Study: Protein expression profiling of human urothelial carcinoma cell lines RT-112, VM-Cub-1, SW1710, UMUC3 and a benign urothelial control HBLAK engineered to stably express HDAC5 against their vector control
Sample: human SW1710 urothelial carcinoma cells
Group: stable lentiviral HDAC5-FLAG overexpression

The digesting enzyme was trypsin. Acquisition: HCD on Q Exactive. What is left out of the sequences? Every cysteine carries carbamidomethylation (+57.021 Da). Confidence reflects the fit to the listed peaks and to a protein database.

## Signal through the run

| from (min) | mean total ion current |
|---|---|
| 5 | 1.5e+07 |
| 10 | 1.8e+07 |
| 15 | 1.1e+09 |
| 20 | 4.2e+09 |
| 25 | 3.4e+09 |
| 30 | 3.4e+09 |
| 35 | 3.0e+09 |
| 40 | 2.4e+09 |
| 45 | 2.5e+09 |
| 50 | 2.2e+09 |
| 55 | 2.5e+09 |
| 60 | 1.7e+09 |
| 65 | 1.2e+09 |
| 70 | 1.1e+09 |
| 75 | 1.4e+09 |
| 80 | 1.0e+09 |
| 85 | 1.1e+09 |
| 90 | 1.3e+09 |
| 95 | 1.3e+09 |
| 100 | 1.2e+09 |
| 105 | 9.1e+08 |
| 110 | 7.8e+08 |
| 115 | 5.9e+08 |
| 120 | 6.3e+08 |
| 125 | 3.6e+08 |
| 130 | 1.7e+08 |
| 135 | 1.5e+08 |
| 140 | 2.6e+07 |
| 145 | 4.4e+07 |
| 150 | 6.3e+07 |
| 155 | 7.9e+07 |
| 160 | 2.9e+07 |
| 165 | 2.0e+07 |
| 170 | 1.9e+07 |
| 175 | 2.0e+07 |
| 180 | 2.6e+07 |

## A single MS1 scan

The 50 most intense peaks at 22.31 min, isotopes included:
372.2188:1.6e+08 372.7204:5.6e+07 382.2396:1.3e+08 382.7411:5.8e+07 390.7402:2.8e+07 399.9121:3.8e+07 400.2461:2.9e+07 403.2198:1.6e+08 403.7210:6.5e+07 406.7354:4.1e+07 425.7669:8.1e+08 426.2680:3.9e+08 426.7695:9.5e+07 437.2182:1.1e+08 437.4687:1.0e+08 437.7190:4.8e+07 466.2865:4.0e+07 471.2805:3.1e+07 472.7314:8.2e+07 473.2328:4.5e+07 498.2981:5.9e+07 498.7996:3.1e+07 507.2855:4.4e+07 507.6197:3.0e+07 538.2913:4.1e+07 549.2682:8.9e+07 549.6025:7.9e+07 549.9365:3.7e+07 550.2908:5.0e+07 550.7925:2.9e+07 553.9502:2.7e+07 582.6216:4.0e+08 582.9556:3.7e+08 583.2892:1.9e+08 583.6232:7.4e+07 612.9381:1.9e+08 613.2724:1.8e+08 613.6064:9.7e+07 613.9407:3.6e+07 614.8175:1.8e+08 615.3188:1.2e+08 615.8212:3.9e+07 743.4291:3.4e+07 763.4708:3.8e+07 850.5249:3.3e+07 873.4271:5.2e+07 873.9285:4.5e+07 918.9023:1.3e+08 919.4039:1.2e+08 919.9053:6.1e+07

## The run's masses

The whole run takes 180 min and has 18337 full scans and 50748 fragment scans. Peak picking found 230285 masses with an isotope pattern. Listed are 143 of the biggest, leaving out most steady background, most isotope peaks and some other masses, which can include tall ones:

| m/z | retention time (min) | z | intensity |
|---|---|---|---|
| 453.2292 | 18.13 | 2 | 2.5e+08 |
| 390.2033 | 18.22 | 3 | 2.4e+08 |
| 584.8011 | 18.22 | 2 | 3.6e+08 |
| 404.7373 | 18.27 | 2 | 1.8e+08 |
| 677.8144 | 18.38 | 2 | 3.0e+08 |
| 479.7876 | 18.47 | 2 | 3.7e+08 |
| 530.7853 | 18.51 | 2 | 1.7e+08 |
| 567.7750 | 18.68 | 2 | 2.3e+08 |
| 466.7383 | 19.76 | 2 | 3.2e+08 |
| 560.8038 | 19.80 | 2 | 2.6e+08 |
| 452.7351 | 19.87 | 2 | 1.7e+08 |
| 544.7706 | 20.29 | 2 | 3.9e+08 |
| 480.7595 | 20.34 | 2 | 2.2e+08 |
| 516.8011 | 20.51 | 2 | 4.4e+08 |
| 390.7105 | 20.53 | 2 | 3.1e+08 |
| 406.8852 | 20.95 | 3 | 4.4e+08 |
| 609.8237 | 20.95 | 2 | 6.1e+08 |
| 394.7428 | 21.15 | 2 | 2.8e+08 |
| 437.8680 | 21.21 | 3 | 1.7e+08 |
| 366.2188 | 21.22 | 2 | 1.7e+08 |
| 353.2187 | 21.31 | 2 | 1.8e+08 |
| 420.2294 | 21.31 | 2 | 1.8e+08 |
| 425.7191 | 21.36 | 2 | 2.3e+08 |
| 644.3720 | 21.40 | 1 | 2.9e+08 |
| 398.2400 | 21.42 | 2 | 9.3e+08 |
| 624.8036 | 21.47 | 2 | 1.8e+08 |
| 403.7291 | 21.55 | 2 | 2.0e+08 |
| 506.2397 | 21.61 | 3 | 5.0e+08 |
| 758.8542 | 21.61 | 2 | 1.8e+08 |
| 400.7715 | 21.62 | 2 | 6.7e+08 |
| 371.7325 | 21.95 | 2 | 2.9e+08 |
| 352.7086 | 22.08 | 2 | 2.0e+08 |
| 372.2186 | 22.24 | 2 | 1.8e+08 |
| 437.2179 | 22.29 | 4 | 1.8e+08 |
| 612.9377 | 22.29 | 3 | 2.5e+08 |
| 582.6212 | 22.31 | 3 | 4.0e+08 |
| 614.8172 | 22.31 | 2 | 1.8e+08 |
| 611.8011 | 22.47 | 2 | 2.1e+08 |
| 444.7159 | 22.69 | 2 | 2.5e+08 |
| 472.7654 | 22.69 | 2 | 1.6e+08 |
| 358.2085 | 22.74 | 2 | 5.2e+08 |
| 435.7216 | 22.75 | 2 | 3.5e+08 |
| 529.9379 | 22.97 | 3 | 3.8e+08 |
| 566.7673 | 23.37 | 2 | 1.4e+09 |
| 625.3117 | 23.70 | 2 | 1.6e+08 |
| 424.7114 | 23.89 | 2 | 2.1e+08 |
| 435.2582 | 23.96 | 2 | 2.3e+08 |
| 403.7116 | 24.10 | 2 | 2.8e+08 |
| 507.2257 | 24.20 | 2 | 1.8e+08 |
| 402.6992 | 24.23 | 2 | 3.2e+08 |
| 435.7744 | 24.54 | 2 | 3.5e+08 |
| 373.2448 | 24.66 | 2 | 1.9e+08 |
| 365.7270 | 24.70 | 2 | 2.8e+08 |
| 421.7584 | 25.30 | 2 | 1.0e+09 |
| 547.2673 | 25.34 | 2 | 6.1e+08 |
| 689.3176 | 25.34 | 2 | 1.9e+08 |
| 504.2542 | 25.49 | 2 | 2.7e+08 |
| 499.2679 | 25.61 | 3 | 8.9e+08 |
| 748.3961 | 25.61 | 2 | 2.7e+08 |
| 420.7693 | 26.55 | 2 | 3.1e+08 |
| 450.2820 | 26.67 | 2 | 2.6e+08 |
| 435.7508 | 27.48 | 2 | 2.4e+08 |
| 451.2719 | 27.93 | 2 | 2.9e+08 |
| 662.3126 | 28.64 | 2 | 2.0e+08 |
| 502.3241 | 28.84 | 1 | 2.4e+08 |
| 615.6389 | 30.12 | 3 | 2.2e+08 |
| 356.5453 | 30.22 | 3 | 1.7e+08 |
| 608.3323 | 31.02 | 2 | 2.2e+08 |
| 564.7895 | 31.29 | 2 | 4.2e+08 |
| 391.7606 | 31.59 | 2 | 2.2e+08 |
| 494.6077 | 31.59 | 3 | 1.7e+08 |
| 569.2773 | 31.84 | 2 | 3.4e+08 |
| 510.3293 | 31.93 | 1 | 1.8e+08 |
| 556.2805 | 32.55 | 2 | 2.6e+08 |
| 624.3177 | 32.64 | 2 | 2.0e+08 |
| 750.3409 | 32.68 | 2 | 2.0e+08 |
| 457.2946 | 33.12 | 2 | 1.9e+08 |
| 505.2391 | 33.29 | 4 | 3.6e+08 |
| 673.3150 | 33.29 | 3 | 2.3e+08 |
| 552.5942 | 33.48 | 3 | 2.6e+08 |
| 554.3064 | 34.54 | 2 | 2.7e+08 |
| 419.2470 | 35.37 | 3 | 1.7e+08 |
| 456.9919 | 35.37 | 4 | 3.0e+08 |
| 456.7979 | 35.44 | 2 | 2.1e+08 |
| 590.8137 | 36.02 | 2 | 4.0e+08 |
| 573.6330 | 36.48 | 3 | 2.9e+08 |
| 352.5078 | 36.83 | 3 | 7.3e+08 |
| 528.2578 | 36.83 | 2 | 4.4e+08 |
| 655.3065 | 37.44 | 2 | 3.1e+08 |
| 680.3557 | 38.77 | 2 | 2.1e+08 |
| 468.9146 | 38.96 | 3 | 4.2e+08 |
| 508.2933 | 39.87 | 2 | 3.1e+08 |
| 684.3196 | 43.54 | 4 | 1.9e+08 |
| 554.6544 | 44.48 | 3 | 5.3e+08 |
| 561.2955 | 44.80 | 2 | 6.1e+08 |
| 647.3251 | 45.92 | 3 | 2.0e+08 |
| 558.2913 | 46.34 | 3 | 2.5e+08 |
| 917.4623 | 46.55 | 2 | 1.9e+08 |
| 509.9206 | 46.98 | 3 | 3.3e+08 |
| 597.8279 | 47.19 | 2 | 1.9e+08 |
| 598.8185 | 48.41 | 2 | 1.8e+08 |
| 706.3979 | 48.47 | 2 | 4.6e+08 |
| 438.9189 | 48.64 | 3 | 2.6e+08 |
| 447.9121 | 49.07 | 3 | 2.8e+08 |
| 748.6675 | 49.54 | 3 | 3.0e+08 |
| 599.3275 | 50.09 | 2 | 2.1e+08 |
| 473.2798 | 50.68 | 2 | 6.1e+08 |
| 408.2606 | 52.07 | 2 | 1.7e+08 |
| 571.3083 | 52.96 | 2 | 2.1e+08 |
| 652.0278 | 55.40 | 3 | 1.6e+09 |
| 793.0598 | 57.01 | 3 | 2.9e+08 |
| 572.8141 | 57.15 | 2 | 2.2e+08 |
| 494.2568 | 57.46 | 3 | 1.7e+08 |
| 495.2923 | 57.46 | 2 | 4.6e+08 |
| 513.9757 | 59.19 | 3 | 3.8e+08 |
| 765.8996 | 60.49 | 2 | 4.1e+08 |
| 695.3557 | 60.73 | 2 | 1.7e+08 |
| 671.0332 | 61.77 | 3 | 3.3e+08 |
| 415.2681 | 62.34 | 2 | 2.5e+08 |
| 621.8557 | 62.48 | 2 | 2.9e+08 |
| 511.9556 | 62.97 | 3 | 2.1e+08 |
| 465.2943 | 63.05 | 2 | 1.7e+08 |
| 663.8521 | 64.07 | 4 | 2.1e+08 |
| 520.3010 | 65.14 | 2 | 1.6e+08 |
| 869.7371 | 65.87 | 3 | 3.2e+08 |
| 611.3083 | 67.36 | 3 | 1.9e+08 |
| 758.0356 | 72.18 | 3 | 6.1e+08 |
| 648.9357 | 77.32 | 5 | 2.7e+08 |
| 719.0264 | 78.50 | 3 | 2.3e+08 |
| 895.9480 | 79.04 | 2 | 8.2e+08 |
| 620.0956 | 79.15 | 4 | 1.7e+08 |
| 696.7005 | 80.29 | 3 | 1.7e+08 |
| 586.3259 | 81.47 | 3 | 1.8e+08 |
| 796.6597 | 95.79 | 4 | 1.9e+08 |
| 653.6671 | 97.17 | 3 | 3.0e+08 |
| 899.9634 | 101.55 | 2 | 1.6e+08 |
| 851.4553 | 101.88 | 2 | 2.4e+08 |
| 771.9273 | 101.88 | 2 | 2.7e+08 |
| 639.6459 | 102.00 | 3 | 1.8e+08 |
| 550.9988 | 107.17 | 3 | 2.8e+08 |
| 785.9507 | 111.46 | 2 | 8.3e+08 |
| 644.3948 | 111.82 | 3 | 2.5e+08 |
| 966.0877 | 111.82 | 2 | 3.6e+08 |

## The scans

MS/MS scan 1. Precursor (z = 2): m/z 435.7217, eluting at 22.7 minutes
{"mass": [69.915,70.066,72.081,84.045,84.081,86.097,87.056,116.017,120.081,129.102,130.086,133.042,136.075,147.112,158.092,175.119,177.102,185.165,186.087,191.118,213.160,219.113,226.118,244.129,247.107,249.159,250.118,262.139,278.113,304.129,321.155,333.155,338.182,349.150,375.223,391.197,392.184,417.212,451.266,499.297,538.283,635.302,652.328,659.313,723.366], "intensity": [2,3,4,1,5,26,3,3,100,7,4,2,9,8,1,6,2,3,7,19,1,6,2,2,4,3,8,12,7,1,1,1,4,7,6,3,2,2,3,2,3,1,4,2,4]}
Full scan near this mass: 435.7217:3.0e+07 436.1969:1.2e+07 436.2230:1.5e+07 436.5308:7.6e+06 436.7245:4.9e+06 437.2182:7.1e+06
Hits:
1) FANYIDK (99%)
Source protein: Vimentin (VIM, P08670)
Identified fragments: 84.08 -> K-17 immonium, 86.10 -> L/I immonium, 87.06 -> N immonium, 120.08 -> F immonium, 129.10 -> y1-18, 130.09 -> y1-17, 136.08 -> Y immonium, 147.11 -> y1, 158.09 -> internal-AN-28, 186.09 -> internal-AN, 191.12 -> a2, 219.11 -> b2, 244.13 -> y2-18, 250.12 -> internal-NY-28, 262.14 -> y2, 278.11 -> internal-NY, 333.16 -> b3, 349.15 -> internal-ANY, 375.22 -> y3, 391.20 -> internal-NYI, 392.18 -> internal-YID, 538.28 -> y4, 635.30 -> y5-17, 652.33 -> y5, 723.37 -> y6

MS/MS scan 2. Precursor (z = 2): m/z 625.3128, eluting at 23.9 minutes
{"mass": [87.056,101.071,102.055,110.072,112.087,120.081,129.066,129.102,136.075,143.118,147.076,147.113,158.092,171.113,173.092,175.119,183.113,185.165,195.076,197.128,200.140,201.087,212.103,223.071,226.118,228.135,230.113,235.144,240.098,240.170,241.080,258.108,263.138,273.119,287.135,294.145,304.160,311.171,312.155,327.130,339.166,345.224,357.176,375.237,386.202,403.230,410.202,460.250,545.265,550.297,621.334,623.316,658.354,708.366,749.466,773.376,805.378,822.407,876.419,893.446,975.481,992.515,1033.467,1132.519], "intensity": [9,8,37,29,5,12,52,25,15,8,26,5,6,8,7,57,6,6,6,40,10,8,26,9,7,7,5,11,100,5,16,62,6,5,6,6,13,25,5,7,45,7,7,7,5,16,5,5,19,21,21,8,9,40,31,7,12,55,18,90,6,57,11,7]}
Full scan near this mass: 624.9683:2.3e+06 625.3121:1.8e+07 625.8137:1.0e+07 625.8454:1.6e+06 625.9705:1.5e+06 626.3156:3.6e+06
Hits:
1) EQVANSAFVER (99%)
Source protein: Heat shock protein HSP 90-beta (HSP90AB1, P08238) (or a close relative)
Identified fragments: 87.06 -> N immonium, 101.07 -> Q immonium, 102.06 -> a1, 112.09 -> R-17 immonium, 120.08 -> F immonium, 143.12 -> internal-VA-28, 158.09 -> y1-17, 171.11 -> internal-VA, 175.12 -> y1, 200.14 -> internal-QV-28, 228.14 -> internal-QV, 230.11 -> a2, 240.10 -> b2-18, 241.08 -> b2-17, 258.11 -> b2, 273.12 -> internal-ANS, 287.14 -> y2-17, 304.16 -> y2, 311.17 -> y5^2, 339.17 -> b3-18, 357.18 -> b3, 386.20 -> y3-17, 403.23 -> y3, 410.20 -> b4-18, 550.30 -> y4, 621.33 -> y5, 708.37 -> y6, 805.38 -> y7-17, 822.41 -> y7, 876.42 -> y8-17, 893.45 -> y8, 975.48 -> y9-17, 992.52 -> y9

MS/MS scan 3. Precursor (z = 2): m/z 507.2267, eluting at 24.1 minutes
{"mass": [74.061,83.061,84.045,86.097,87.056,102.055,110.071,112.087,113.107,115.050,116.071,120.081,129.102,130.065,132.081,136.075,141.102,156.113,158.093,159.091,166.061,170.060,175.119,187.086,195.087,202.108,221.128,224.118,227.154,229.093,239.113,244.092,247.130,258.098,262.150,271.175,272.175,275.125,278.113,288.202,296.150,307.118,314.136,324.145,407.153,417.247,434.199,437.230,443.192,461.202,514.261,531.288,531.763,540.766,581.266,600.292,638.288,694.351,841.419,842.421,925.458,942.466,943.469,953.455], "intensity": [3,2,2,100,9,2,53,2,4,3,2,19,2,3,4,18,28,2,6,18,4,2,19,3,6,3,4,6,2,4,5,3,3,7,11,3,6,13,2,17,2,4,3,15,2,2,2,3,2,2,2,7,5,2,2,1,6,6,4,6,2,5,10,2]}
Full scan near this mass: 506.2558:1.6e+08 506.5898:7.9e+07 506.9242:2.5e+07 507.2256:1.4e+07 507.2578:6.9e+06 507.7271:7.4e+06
Hits:
1) GGNFGFGDSR (99%)
Source protein: Heterogeneous nuclear ribonucleoproteins A2/B1 (HNRNPA2B1, P22626)
Identified fragments: 87.06 -> a2, 112.09 -> R-17 immonium, 115.05 -> b2, 120.08 -> F immonium, 158.09 -> y1-17, 175.12 -> y1, 229.09 -> b3, 262.15 -> y2, 434.20 -> y4, 581.27 -> y5, 638.29 -> y6

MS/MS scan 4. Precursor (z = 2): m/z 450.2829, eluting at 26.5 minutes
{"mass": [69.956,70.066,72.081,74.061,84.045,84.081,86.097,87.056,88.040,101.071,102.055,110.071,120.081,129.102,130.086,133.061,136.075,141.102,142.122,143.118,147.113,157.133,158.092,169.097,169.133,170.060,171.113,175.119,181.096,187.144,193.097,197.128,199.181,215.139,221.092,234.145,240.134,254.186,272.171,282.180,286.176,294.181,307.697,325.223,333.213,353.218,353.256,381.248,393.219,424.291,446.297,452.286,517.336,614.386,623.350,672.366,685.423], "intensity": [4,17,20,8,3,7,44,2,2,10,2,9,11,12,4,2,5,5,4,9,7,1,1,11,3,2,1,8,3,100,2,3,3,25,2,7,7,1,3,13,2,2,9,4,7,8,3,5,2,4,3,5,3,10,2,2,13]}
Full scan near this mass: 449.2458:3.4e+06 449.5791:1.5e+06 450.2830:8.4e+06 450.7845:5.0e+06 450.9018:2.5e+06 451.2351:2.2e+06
Hits:
1) TIAPALVSK (99%)
Source protein: Alpha-enolase (ENO1, P06733)
Identified fragments: 70.07 -> P immonium, 72.08 -> V immonium, 74.06 -> a1, 84.08 -> K-17 immonium, 86.10 -> L/I immonium, 129.10 -> y1-18, 130.09 -> y1-17, 141.10 -> internal-AP-28, 147.11 -> y1, 169.10 -> internal-AP, 187.14 -> a2, 197.13 -> b2-18, 215.14 -> b2, 234.15 -> y2, 240.13 -> internal-APA, 282.18 -> internal-IAP, 286.18 -> b3, 307.70 -> y6^2, 333.21 -> y3, 353.22 -> internal-IAPA, 381.25 -> internal-PALV, 446.30 -> y4, 517.34 -> y5, 614.39 -> y6, 685.42 -> y7

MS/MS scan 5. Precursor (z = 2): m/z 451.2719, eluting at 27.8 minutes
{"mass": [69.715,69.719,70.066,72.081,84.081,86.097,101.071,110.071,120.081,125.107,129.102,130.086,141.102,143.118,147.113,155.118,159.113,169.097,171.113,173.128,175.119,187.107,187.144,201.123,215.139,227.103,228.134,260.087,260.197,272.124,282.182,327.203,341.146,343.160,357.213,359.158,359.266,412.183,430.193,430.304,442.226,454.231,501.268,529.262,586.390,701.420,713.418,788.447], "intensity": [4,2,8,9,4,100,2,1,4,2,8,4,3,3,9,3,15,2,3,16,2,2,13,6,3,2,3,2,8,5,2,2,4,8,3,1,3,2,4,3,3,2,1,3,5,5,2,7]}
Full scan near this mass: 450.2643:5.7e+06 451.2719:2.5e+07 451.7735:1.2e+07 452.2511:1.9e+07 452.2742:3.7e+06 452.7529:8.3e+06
Hits:
1) LSDGVAVLK (99%)
Source protein: 60 kDa heat shock protein, mitochondrial (HSPD1, P10809)
Identified fragments: 72.08 -> V immonium, 84.08 -> K-17 immonium, 86.10 -> L/I immonium, 129.10 -> y1-18, 130.09 -> y1-17, 143.12 -> internal-VA-28, 147.11 -> y1, 171.11 -> internal-VA, 173.13 -> a2, 201.12 -> b2, 228.13 -> internal-GVA, 260.09 -> internal-SDG, 260.20 -> y2, 272.12 -> internal-DGV, 327.20 -> internal-GVAV, 343.16 -> internal-DGVA, 359.16 -> internal-SDGV, 359.27 -> y3, 430.30 -> y4, 454.23 -> b5-18, 586.39 -> y6, 701.42 -> y7, 788.45 -> y8

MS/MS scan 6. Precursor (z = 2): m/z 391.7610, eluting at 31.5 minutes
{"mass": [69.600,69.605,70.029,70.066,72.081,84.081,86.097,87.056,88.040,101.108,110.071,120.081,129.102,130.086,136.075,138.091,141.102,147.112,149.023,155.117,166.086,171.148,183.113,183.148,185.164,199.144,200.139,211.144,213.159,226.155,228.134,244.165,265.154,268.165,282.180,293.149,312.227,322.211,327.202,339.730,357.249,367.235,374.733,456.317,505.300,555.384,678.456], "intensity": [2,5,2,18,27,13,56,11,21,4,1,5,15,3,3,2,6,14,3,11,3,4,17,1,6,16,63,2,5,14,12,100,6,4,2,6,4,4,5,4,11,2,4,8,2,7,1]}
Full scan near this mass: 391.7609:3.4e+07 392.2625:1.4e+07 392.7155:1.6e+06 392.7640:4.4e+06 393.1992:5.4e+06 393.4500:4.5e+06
Hits:
1) NLVVIPK (99%)
Source protein: Aldo-keto reductase family 1 member B1 (AKR1B1, P15121)
Identified fragments: 70.07 -> P immonium, 72.08 -> V immonium, 84.08 -> K-17 immonium, 86.10 -> L/I immonium, 87.06 -> a1, 101.11 -> K immonium, 129.10 -> y1-18, 130.09 -> y1-17, 147.11 -> y1, 171.15 -> internal-VV-28, 183.15 -> internal-IP-28, 185.16 -> internal-LV-28, 199.14 -> internal-VV, 200.14 -> a2, 211.14 -> internal-IP, 213.16 -> internal-LV, 226.16 -> y2-18, 228.13 -> b2, 244.17 -> y2, 312.23 -> internal-LVV, 327.20 -> b3, 357.25 -> y3, 456.32 -> y4, 555.38 -> y5

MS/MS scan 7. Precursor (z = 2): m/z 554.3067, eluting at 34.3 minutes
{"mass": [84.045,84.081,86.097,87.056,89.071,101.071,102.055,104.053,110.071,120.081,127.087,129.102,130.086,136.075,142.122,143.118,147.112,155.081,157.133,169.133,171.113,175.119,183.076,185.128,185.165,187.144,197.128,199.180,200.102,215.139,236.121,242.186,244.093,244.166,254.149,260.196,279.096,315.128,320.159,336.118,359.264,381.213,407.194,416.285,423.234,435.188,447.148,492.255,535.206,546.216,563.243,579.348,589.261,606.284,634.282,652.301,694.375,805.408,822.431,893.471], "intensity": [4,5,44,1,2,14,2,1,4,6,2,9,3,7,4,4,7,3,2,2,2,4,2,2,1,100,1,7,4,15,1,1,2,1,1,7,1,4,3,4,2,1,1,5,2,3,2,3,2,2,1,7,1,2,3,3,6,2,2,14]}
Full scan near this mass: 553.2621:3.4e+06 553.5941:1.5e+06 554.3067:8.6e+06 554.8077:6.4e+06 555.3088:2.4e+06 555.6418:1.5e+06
Hits:
1) TIAQDYGVLK (99%)
Source protein: Peroxiredoxin-1 (PRDX1, Q06830)
Identified fragments: 84.05 -> Q-17 immonium, 84.08 -> K-17 immonium, 86.10 -> L/I immonium, 101.07 -> Q immonium, 129.10 -> y1-18, 130.09 -> y1-17, 136.08 -> Y immonium, 147.11 -> y1, 157.13 -> internal-IA-28, 185.13 -> internal-IA, 187.14 -> a2, 197.13 -> b2-18, 200.10 -> internal-AQ, 215.14 -> b2, 242.19 -> y2-18, 244.09 -> internal-QD, 260.20 -> y2, 279.10 -> internal-DY, 315.13 -> internal-AQD, 320.16 -> internal-YGV, 336.12 -> internal-DYG, 359.26 -> y3, 416.29 -> y4, 435.19 -> internal-DYGV, 579.35 -> y5, 694.38 -> y6, 805.41 -> y7-17, 822.43 -> y7, 893.47 -> y8

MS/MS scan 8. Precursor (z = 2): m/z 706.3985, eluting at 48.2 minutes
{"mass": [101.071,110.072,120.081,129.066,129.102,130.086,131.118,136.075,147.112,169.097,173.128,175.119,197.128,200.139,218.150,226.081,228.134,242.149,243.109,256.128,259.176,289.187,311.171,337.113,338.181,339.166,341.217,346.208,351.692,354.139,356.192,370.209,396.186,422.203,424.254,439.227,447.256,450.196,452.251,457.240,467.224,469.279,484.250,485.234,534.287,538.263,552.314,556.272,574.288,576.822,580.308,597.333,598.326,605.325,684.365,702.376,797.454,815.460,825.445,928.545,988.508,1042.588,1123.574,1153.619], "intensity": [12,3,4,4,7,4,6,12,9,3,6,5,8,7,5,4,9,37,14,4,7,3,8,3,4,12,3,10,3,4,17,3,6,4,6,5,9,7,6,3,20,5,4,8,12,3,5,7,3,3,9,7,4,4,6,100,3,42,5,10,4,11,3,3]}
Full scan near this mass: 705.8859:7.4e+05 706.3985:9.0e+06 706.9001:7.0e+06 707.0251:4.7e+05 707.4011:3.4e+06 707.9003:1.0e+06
Hits:
1) GALQNIIPASTGAAK (99%)
Source protein: Glyceraldehyde-3-phosphate dehydrogenase (GAPDH, P04406)
Identified fragments: 101.07 -> a2, 129.07 -> b2, 129.10 -> y1-18, 130.09 -> y1-17, 147.11 -> y1, 169.10 -> internal-PA, 200.14 -> y2-18, 218.15 -> y2, 228.13 -> internal-NI, 242.15 -> b3, 243.11 -> internal-QN, 256.13 -> internal-PAS, 289.19 -> y3, 341.22 -> internal-NII, 346.21 -> y4, 351.69 -> y8^2, 356.19 -> internal-LQN, 370.21 -> b4, 447.26 -> y5, 467.22 -> b5-17, 469.28 -> internal-LQNI, 484.25 -> b5, 485.23 -> internal-PASTGA, 534.29 -> y6, 576.82 -> y12-18^2, 580.31 -> b6-17, 597.33 -> b6, 605.33 -> y7, 684.37 -> y8-18, 702.38 -> y8, 797.45 -> y9-18, 815.46 -> y9, 928.55 -> y10, 1042.59 -> y11, 1153.62 -> y12-17

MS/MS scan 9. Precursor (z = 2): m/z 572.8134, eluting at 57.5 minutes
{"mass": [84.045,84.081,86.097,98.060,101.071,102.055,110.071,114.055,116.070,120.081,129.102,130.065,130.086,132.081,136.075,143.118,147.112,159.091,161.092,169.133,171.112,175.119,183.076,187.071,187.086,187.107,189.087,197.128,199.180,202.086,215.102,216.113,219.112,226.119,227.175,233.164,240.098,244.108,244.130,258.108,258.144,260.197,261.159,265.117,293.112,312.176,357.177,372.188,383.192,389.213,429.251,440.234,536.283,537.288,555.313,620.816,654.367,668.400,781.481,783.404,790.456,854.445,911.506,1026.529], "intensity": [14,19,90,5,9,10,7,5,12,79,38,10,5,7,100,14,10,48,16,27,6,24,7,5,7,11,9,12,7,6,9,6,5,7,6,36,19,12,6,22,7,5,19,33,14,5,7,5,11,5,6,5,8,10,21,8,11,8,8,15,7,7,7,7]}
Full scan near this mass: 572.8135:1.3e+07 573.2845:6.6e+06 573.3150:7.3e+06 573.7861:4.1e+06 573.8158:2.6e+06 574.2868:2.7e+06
Hits:
1) (+42.01)-ASGVAVSDGVIK (90%)
Source protein: Cofilin-1 (CFL1, P23528)
Identified fragments: 84.08 -> K-17 immonium, 86.10 -> L/I immonium, 114.06 -> b1, 129.10 -> y1-18, 130.09 -> y1-17, 147.11 -> y1, 183.08 -> b2-18, 240.10 -> b3-18, 258.11 -> b3, 260.20 -> y2, 357.18 -> b4

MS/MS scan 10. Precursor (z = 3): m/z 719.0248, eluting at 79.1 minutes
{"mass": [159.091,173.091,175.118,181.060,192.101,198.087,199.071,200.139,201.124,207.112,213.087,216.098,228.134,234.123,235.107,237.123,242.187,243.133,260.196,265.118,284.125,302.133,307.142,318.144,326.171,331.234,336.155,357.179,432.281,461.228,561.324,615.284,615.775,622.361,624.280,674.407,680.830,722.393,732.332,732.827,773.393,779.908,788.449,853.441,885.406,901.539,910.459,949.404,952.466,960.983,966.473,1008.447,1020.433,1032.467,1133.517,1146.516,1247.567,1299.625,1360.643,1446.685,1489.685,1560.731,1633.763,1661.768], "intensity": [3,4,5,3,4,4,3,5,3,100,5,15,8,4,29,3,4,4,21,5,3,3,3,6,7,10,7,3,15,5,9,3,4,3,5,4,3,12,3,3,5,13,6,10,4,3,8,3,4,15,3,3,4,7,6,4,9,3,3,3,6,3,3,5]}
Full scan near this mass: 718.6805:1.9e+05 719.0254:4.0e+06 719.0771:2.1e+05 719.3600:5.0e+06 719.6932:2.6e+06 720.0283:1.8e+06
Hits:
1) AYTNFDAERDALNIETAIK (99%)
Source protein: Annexin A2 (ANXA2, P07355) (or a close relative)
Identified fragments: 173.09 -> internal-TA, 198.09 -> internal-TN-18, 200.14 -> internal-LN-28, 207.11 -> a2, 216.10 -> internal-TN, 228.13 -> internal-LN, 235.11 -> b2, 237.12 -> internal-YT-28, 242.19 -> y2-18, 243.13 -> internal-IE, 260.20 -> y2, 265.12 -> internal-YT, 284.13 -> internal-ETA-18, 302.13 -> internal-ETA, 318.14 -> b3-18, 331.23 -> y3, 336.16 -> b3, 357.18 -> internal-NIE, 432.28 -> y4, 561.32 -> y5, 674.41 -> y6, 722.39 -> y13^2, 732.33 -> b13-18^2, 732.83 -> b13-17^2, 779.91 -> y14^2, 788.45 -> y7, 853.44 -> y15^2, 901.54 -> y8, 910.46 -> y16^2, 952.47 -> y17-17^2, 960.98 -> y17^2

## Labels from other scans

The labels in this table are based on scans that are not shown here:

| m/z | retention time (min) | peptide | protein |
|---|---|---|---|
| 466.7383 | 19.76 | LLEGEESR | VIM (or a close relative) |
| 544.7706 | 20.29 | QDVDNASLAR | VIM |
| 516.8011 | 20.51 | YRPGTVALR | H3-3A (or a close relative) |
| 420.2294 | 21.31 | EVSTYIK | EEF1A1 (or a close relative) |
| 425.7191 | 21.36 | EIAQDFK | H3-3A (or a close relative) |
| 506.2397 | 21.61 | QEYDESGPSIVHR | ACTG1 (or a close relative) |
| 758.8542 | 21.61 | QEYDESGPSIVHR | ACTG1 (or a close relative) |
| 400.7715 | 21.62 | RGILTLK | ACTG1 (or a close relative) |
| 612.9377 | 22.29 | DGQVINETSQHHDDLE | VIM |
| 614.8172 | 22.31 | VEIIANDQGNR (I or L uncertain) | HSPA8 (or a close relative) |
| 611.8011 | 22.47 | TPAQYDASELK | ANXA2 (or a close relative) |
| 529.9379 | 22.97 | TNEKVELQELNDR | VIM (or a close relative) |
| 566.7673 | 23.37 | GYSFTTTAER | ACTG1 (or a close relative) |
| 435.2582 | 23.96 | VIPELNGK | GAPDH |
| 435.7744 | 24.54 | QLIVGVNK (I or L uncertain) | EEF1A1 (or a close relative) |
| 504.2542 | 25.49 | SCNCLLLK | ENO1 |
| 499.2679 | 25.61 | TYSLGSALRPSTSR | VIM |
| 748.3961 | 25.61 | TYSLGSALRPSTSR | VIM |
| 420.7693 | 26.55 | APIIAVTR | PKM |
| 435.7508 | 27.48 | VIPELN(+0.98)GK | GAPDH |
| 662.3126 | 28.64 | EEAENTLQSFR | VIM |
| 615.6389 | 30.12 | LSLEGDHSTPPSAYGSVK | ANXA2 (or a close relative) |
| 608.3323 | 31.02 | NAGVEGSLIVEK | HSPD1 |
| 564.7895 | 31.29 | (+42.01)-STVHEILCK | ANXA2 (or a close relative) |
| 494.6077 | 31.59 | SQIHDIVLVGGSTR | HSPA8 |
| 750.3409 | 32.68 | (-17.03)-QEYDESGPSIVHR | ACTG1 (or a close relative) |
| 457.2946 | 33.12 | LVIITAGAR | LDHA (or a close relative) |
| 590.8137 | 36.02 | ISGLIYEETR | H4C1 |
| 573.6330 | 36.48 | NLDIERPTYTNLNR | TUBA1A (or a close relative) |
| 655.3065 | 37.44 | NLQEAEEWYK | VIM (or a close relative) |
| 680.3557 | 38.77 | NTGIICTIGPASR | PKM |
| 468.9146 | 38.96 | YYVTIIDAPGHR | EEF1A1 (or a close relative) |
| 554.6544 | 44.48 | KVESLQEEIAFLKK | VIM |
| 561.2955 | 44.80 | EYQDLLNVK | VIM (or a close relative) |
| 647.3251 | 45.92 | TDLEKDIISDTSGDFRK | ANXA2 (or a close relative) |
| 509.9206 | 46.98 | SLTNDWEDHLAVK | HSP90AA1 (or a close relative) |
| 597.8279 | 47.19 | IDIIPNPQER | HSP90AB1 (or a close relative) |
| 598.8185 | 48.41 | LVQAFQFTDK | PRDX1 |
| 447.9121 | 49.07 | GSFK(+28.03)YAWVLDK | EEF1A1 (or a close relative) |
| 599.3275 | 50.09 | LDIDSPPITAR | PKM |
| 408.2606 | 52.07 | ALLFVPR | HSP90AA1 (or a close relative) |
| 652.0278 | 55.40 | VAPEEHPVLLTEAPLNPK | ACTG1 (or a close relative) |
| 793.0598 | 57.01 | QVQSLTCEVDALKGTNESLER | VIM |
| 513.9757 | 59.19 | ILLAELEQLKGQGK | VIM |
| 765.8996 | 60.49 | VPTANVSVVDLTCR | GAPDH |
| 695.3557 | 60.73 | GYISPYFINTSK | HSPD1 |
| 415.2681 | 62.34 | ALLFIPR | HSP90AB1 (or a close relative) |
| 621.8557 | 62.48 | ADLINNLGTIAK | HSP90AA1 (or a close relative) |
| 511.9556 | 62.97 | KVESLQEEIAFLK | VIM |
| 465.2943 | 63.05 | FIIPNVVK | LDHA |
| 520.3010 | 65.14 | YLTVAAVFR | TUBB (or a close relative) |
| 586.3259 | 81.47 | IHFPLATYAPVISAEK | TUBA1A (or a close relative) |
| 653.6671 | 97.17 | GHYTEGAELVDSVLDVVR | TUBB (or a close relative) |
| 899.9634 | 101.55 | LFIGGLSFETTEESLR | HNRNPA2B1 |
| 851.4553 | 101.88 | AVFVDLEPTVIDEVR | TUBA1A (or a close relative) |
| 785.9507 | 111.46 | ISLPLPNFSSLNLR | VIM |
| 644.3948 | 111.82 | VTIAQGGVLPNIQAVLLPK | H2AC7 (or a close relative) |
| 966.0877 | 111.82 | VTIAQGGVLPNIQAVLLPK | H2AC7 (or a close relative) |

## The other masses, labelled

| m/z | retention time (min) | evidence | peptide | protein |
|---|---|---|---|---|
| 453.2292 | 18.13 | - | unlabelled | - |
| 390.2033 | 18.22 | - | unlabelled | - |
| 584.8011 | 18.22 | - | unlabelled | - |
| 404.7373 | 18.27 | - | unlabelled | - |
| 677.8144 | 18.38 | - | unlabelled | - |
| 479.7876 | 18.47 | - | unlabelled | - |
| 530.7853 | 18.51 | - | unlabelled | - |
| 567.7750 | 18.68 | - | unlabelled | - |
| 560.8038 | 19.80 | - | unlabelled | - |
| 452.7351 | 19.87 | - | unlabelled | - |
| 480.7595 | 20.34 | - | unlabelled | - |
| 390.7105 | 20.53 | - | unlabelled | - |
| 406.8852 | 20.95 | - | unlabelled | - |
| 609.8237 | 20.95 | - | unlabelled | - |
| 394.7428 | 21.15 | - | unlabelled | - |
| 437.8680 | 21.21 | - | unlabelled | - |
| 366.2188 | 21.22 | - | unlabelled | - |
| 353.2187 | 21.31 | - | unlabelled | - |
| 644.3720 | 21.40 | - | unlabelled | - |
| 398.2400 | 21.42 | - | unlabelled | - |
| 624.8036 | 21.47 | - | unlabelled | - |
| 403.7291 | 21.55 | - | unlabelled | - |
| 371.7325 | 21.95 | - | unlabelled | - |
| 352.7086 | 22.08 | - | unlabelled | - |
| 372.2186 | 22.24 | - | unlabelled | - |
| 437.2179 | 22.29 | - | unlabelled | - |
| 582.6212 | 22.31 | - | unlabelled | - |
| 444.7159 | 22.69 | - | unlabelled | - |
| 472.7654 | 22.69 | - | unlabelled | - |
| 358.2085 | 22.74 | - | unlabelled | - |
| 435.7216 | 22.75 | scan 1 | FANYIDK | VIM |
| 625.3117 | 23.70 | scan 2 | EQVANSAFVER | HSP90AB1 (or a close relative) |
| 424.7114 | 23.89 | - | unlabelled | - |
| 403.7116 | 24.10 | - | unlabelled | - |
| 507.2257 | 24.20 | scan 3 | GGNFGFGDSR | HNRNPA2B1 |
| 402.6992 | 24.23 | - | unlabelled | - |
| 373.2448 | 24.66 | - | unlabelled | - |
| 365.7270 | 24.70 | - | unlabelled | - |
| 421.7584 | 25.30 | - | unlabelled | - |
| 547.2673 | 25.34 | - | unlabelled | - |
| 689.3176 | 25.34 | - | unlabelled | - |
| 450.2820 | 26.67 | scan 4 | TIAPALVSK | ENO1 |
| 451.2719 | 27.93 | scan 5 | LSDGVAVLK | HSPD1 |
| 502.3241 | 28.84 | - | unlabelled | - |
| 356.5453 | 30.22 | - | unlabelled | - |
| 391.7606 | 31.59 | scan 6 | NLVVIPK | AKR1B1 |
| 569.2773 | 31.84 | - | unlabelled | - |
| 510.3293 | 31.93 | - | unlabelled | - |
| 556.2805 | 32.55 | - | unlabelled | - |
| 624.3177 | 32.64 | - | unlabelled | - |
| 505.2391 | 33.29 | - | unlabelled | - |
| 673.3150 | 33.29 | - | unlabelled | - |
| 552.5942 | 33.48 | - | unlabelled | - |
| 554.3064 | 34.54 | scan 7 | TIAQDYGVLK | PRDX1 |
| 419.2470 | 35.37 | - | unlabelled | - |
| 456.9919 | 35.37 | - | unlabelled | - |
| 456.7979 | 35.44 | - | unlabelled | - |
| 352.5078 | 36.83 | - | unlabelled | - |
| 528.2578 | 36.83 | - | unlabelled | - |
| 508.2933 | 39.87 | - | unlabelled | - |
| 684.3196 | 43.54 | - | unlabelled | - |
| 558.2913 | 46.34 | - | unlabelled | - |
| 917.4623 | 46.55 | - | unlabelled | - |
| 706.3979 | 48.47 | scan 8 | GALQNIIPASTGAAK | GAPDH |
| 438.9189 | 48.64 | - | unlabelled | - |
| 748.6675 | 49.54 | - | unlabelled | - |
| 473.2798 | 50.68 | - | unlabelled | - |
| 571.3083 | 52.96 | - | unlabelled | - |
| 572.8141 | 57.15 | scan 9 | (+42.01)-ASGVAVSDGVIK | CFL1 |
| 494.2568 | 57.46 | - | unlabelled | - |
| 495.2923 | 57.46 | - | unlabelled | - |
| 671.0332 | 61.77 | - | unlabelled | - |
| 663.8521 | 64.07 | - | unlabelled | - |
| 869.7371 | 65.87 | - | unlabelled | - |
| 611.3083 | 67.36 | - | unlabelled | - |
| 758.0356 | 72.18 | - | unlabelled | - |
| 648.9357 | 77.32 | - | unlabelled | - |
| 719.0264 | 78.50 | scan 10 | AYTNFDAERDALNIETAIK | ANXA2 (or a close relative) |
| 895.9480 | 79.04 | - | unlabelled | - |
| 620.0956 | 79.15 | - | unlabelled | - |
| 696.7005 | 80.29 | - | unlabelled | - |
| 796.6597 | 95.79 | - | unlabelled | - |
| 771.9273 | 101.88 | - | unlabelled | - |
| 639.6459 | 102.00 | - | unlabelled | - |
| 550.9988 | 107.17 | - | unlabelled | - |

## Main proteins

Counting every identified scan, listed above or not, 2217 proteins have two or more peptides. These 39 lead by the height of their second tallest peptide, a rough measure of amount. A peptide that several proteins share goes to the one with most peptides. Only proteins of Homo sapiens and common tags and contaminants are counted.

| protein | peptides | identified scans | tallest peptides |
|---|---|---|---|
| Actin, cytoplasmic 2 (ACTG1, P63261) | 30 | 99 | 1.6e+09 1.6e+09 1.5e+09 |
| Histone H2A type 1-D (H2AC7, P20671) (or a close relative) | 4 | 17 | 8.9e+08 8.1e+08 3.6e+08 |
| Elongation factor 1-alpha 1 (EEF1A1, P68104) (or a close relative) | 23 | 55 | 9.5e+08 6.7e+08 4.2e+08 |
| Vimentin (VIM, P08670) | 53 | 178 | 8.3e+08 6.1e+08 5.6e+08 |
| Histone H3.3 (H3-3A, P84243) | 6 | 10 | 6.7e+08 4.4e+08 2.3e+08 |
| Glyceraldehyde-3-phosphate dehydrogenase (GAPDH, P04406) | 24 | 73 | 4.6e+08 4.1e+08 2.4e+08 |
| Histone H4 (H4C1, P62805) | 9 | 32 | 6.0e+08 4.0e+08 3.4e+07 |
| Heat shock protein HSP 90-alpha (HSP90AA1, P07900) | 49 | 100 | 3.3e+08 2.9e+08 2.3e+08 |
| Alpha-enolase (ENO1, P06733) | 30 | 60 | 2.7e+08 2.6e+08 1.6e+08 |
| Heat shock protein HSP 90-beta (HSP90AB1, P08238) | 31 | 71 | 2.5e+08 2.4e+08 2.4e+08 |
| Tubulin alpha-1A chain (TUBA1A, Q71U36) (or a close relative) | 24 | 66 | 2.9e+08 2.4e+08 1.8e+08 |
| Annexin A2 (ANXA2, P07355) | 27 | 61 | 4.2e+08 2.3e+08 2.2e+08 |
| 60 kDa heat shock protein, mitochondrial (HSPD1, P10809) | 40 | 107 | 2.9e+08 2.2e+08 1.7e+08 |
| Pyruvate kinase PKM (PKM, P14618) | 33 | 74 | 3.1e+08 2.1e+08 2.1e+08 |
| Peroxiredoxin-1 (PRDX1, Q06830) | 13 | 19 | 2.7e+08 1.9e+08 1.8e+08 |
| Heat shock cognate 71 kDa protein (HSPA8, P11142) | 29 | 64 | 2.0e+08 1.8e+08 1.8e+08 |
| L-lactate dehydrogenase A chain (LDHA, P00338) | 18 | 36 | 1.9e+08 1.7e+08 1.3e+08 |
| Tubulin beta chain (TUBB, P07437) | 24 | 47 | 3.0e+08 1.6e+08 1.5e+08 |
| Heterogeneous nuclear ribonucleoproteins A2/B1 (HNRNPA2B1, P22626) | 22 | 38 | 1.8e+08 1.6e+08 1.1e+08 |
| Aldo-keto reductase family 1 member B1 (AKR1B1, P15121) | 16 | 19 | 2.2e+08 1.5e+08 1.5e+08 |
| Fructose-bisphosphate aldolase A (ALDOA, P04075) | 22 | 34 | 1.9e+08 1.4e+08 1.1e+08 |
| L-lactate dehydrogenase B chain (LDHB, P07195) | 16 | 33 | 2.0e+08 1.4e+08 1.4e+08 |
| Elongation factor 1-gamma (EEF1G, P26641) | 21 | 49 | 1.3e+08 1.1e+08 9.7e+07 |
| Alpha-actinin-4 (ACTN4, O43707) | 44 | 67 | 1.4e+08 1.0e+08 7.0e+07 |
| Nucleolin (NCL, P19338) | 28 | 42 | 9.9e+07 9.9e+07 7.7e+07 |
| ATP synthase F(1) complex subunit alpha, mitochondrial (ATP5F1A, P25705) | 23 | 36 | 1.0e+08 9.6e+07 9.0e+07 |
| Heat shock protein beta-1 (HSPB1, P04792) | 15 | 31 | 1.2e+08 9.5e+07 4.4e+07 |
| Glutathione S-transferase P (GSTP1, P09211) | 10 | 22 | 1.2e+08 9.3e+07 6.9e+07 |
| Phosphoglycerate kinase 1 (PGK1, P00558) | 20 | 35 | 9.2e+07 9.1e+07 6.1e+07 |
| ADP/ATP translocase 2 (SLC25A5, P05141) | 17 | 30 | 1.1e+08 9.0e+07 8.2e+07 |
| 14-3-3 protein zeta/delta (YWHAZ, P63104) | 10 | 14 | 9.9e+07 8.9e+07 4.1e+07 |
| Histone H2B type 1-D (H2BC5, P58876) (or a close relative) | 8 | 22 | 1.2e+09 8.6e+07 1.6e+07 |
| Small ribosomal subunit protein uS2 (RPSA, P08865) | 14 | 18 | 8.7e+07 8.6e+07 4.5e+07 |
| Endoplasmin (HSP90B1, P14625) | 30 | 50 | 1.1e+08 8.5e+07 7.6e+07 |
| Heterogeneous nuclear ribonucleoprotein K (HNRNPK, P61978) | 16 | 43 | 1.3e+08 8.5e+07 5.9e+07 |
| Endoplasmic reticulum chaperone BiP (HSPA5, P11021) | 30 | 47 | 1.3e+08 8.2e+07 7.0e+07 |
| Filamin-A (FLNA, P21333) | 96 | 137 | 1.2e+08 8.0e+07 6.9e+07 |
| Cofilin-1 (CFL1, P23528) | 13 | 17 | 2.2e+08 7.8e+07 7.2e+07 |
| Profilin-1 (PFN1, P07737) | 12 | 24 | 1.2e+08 7.4e+07 4.1e+07 |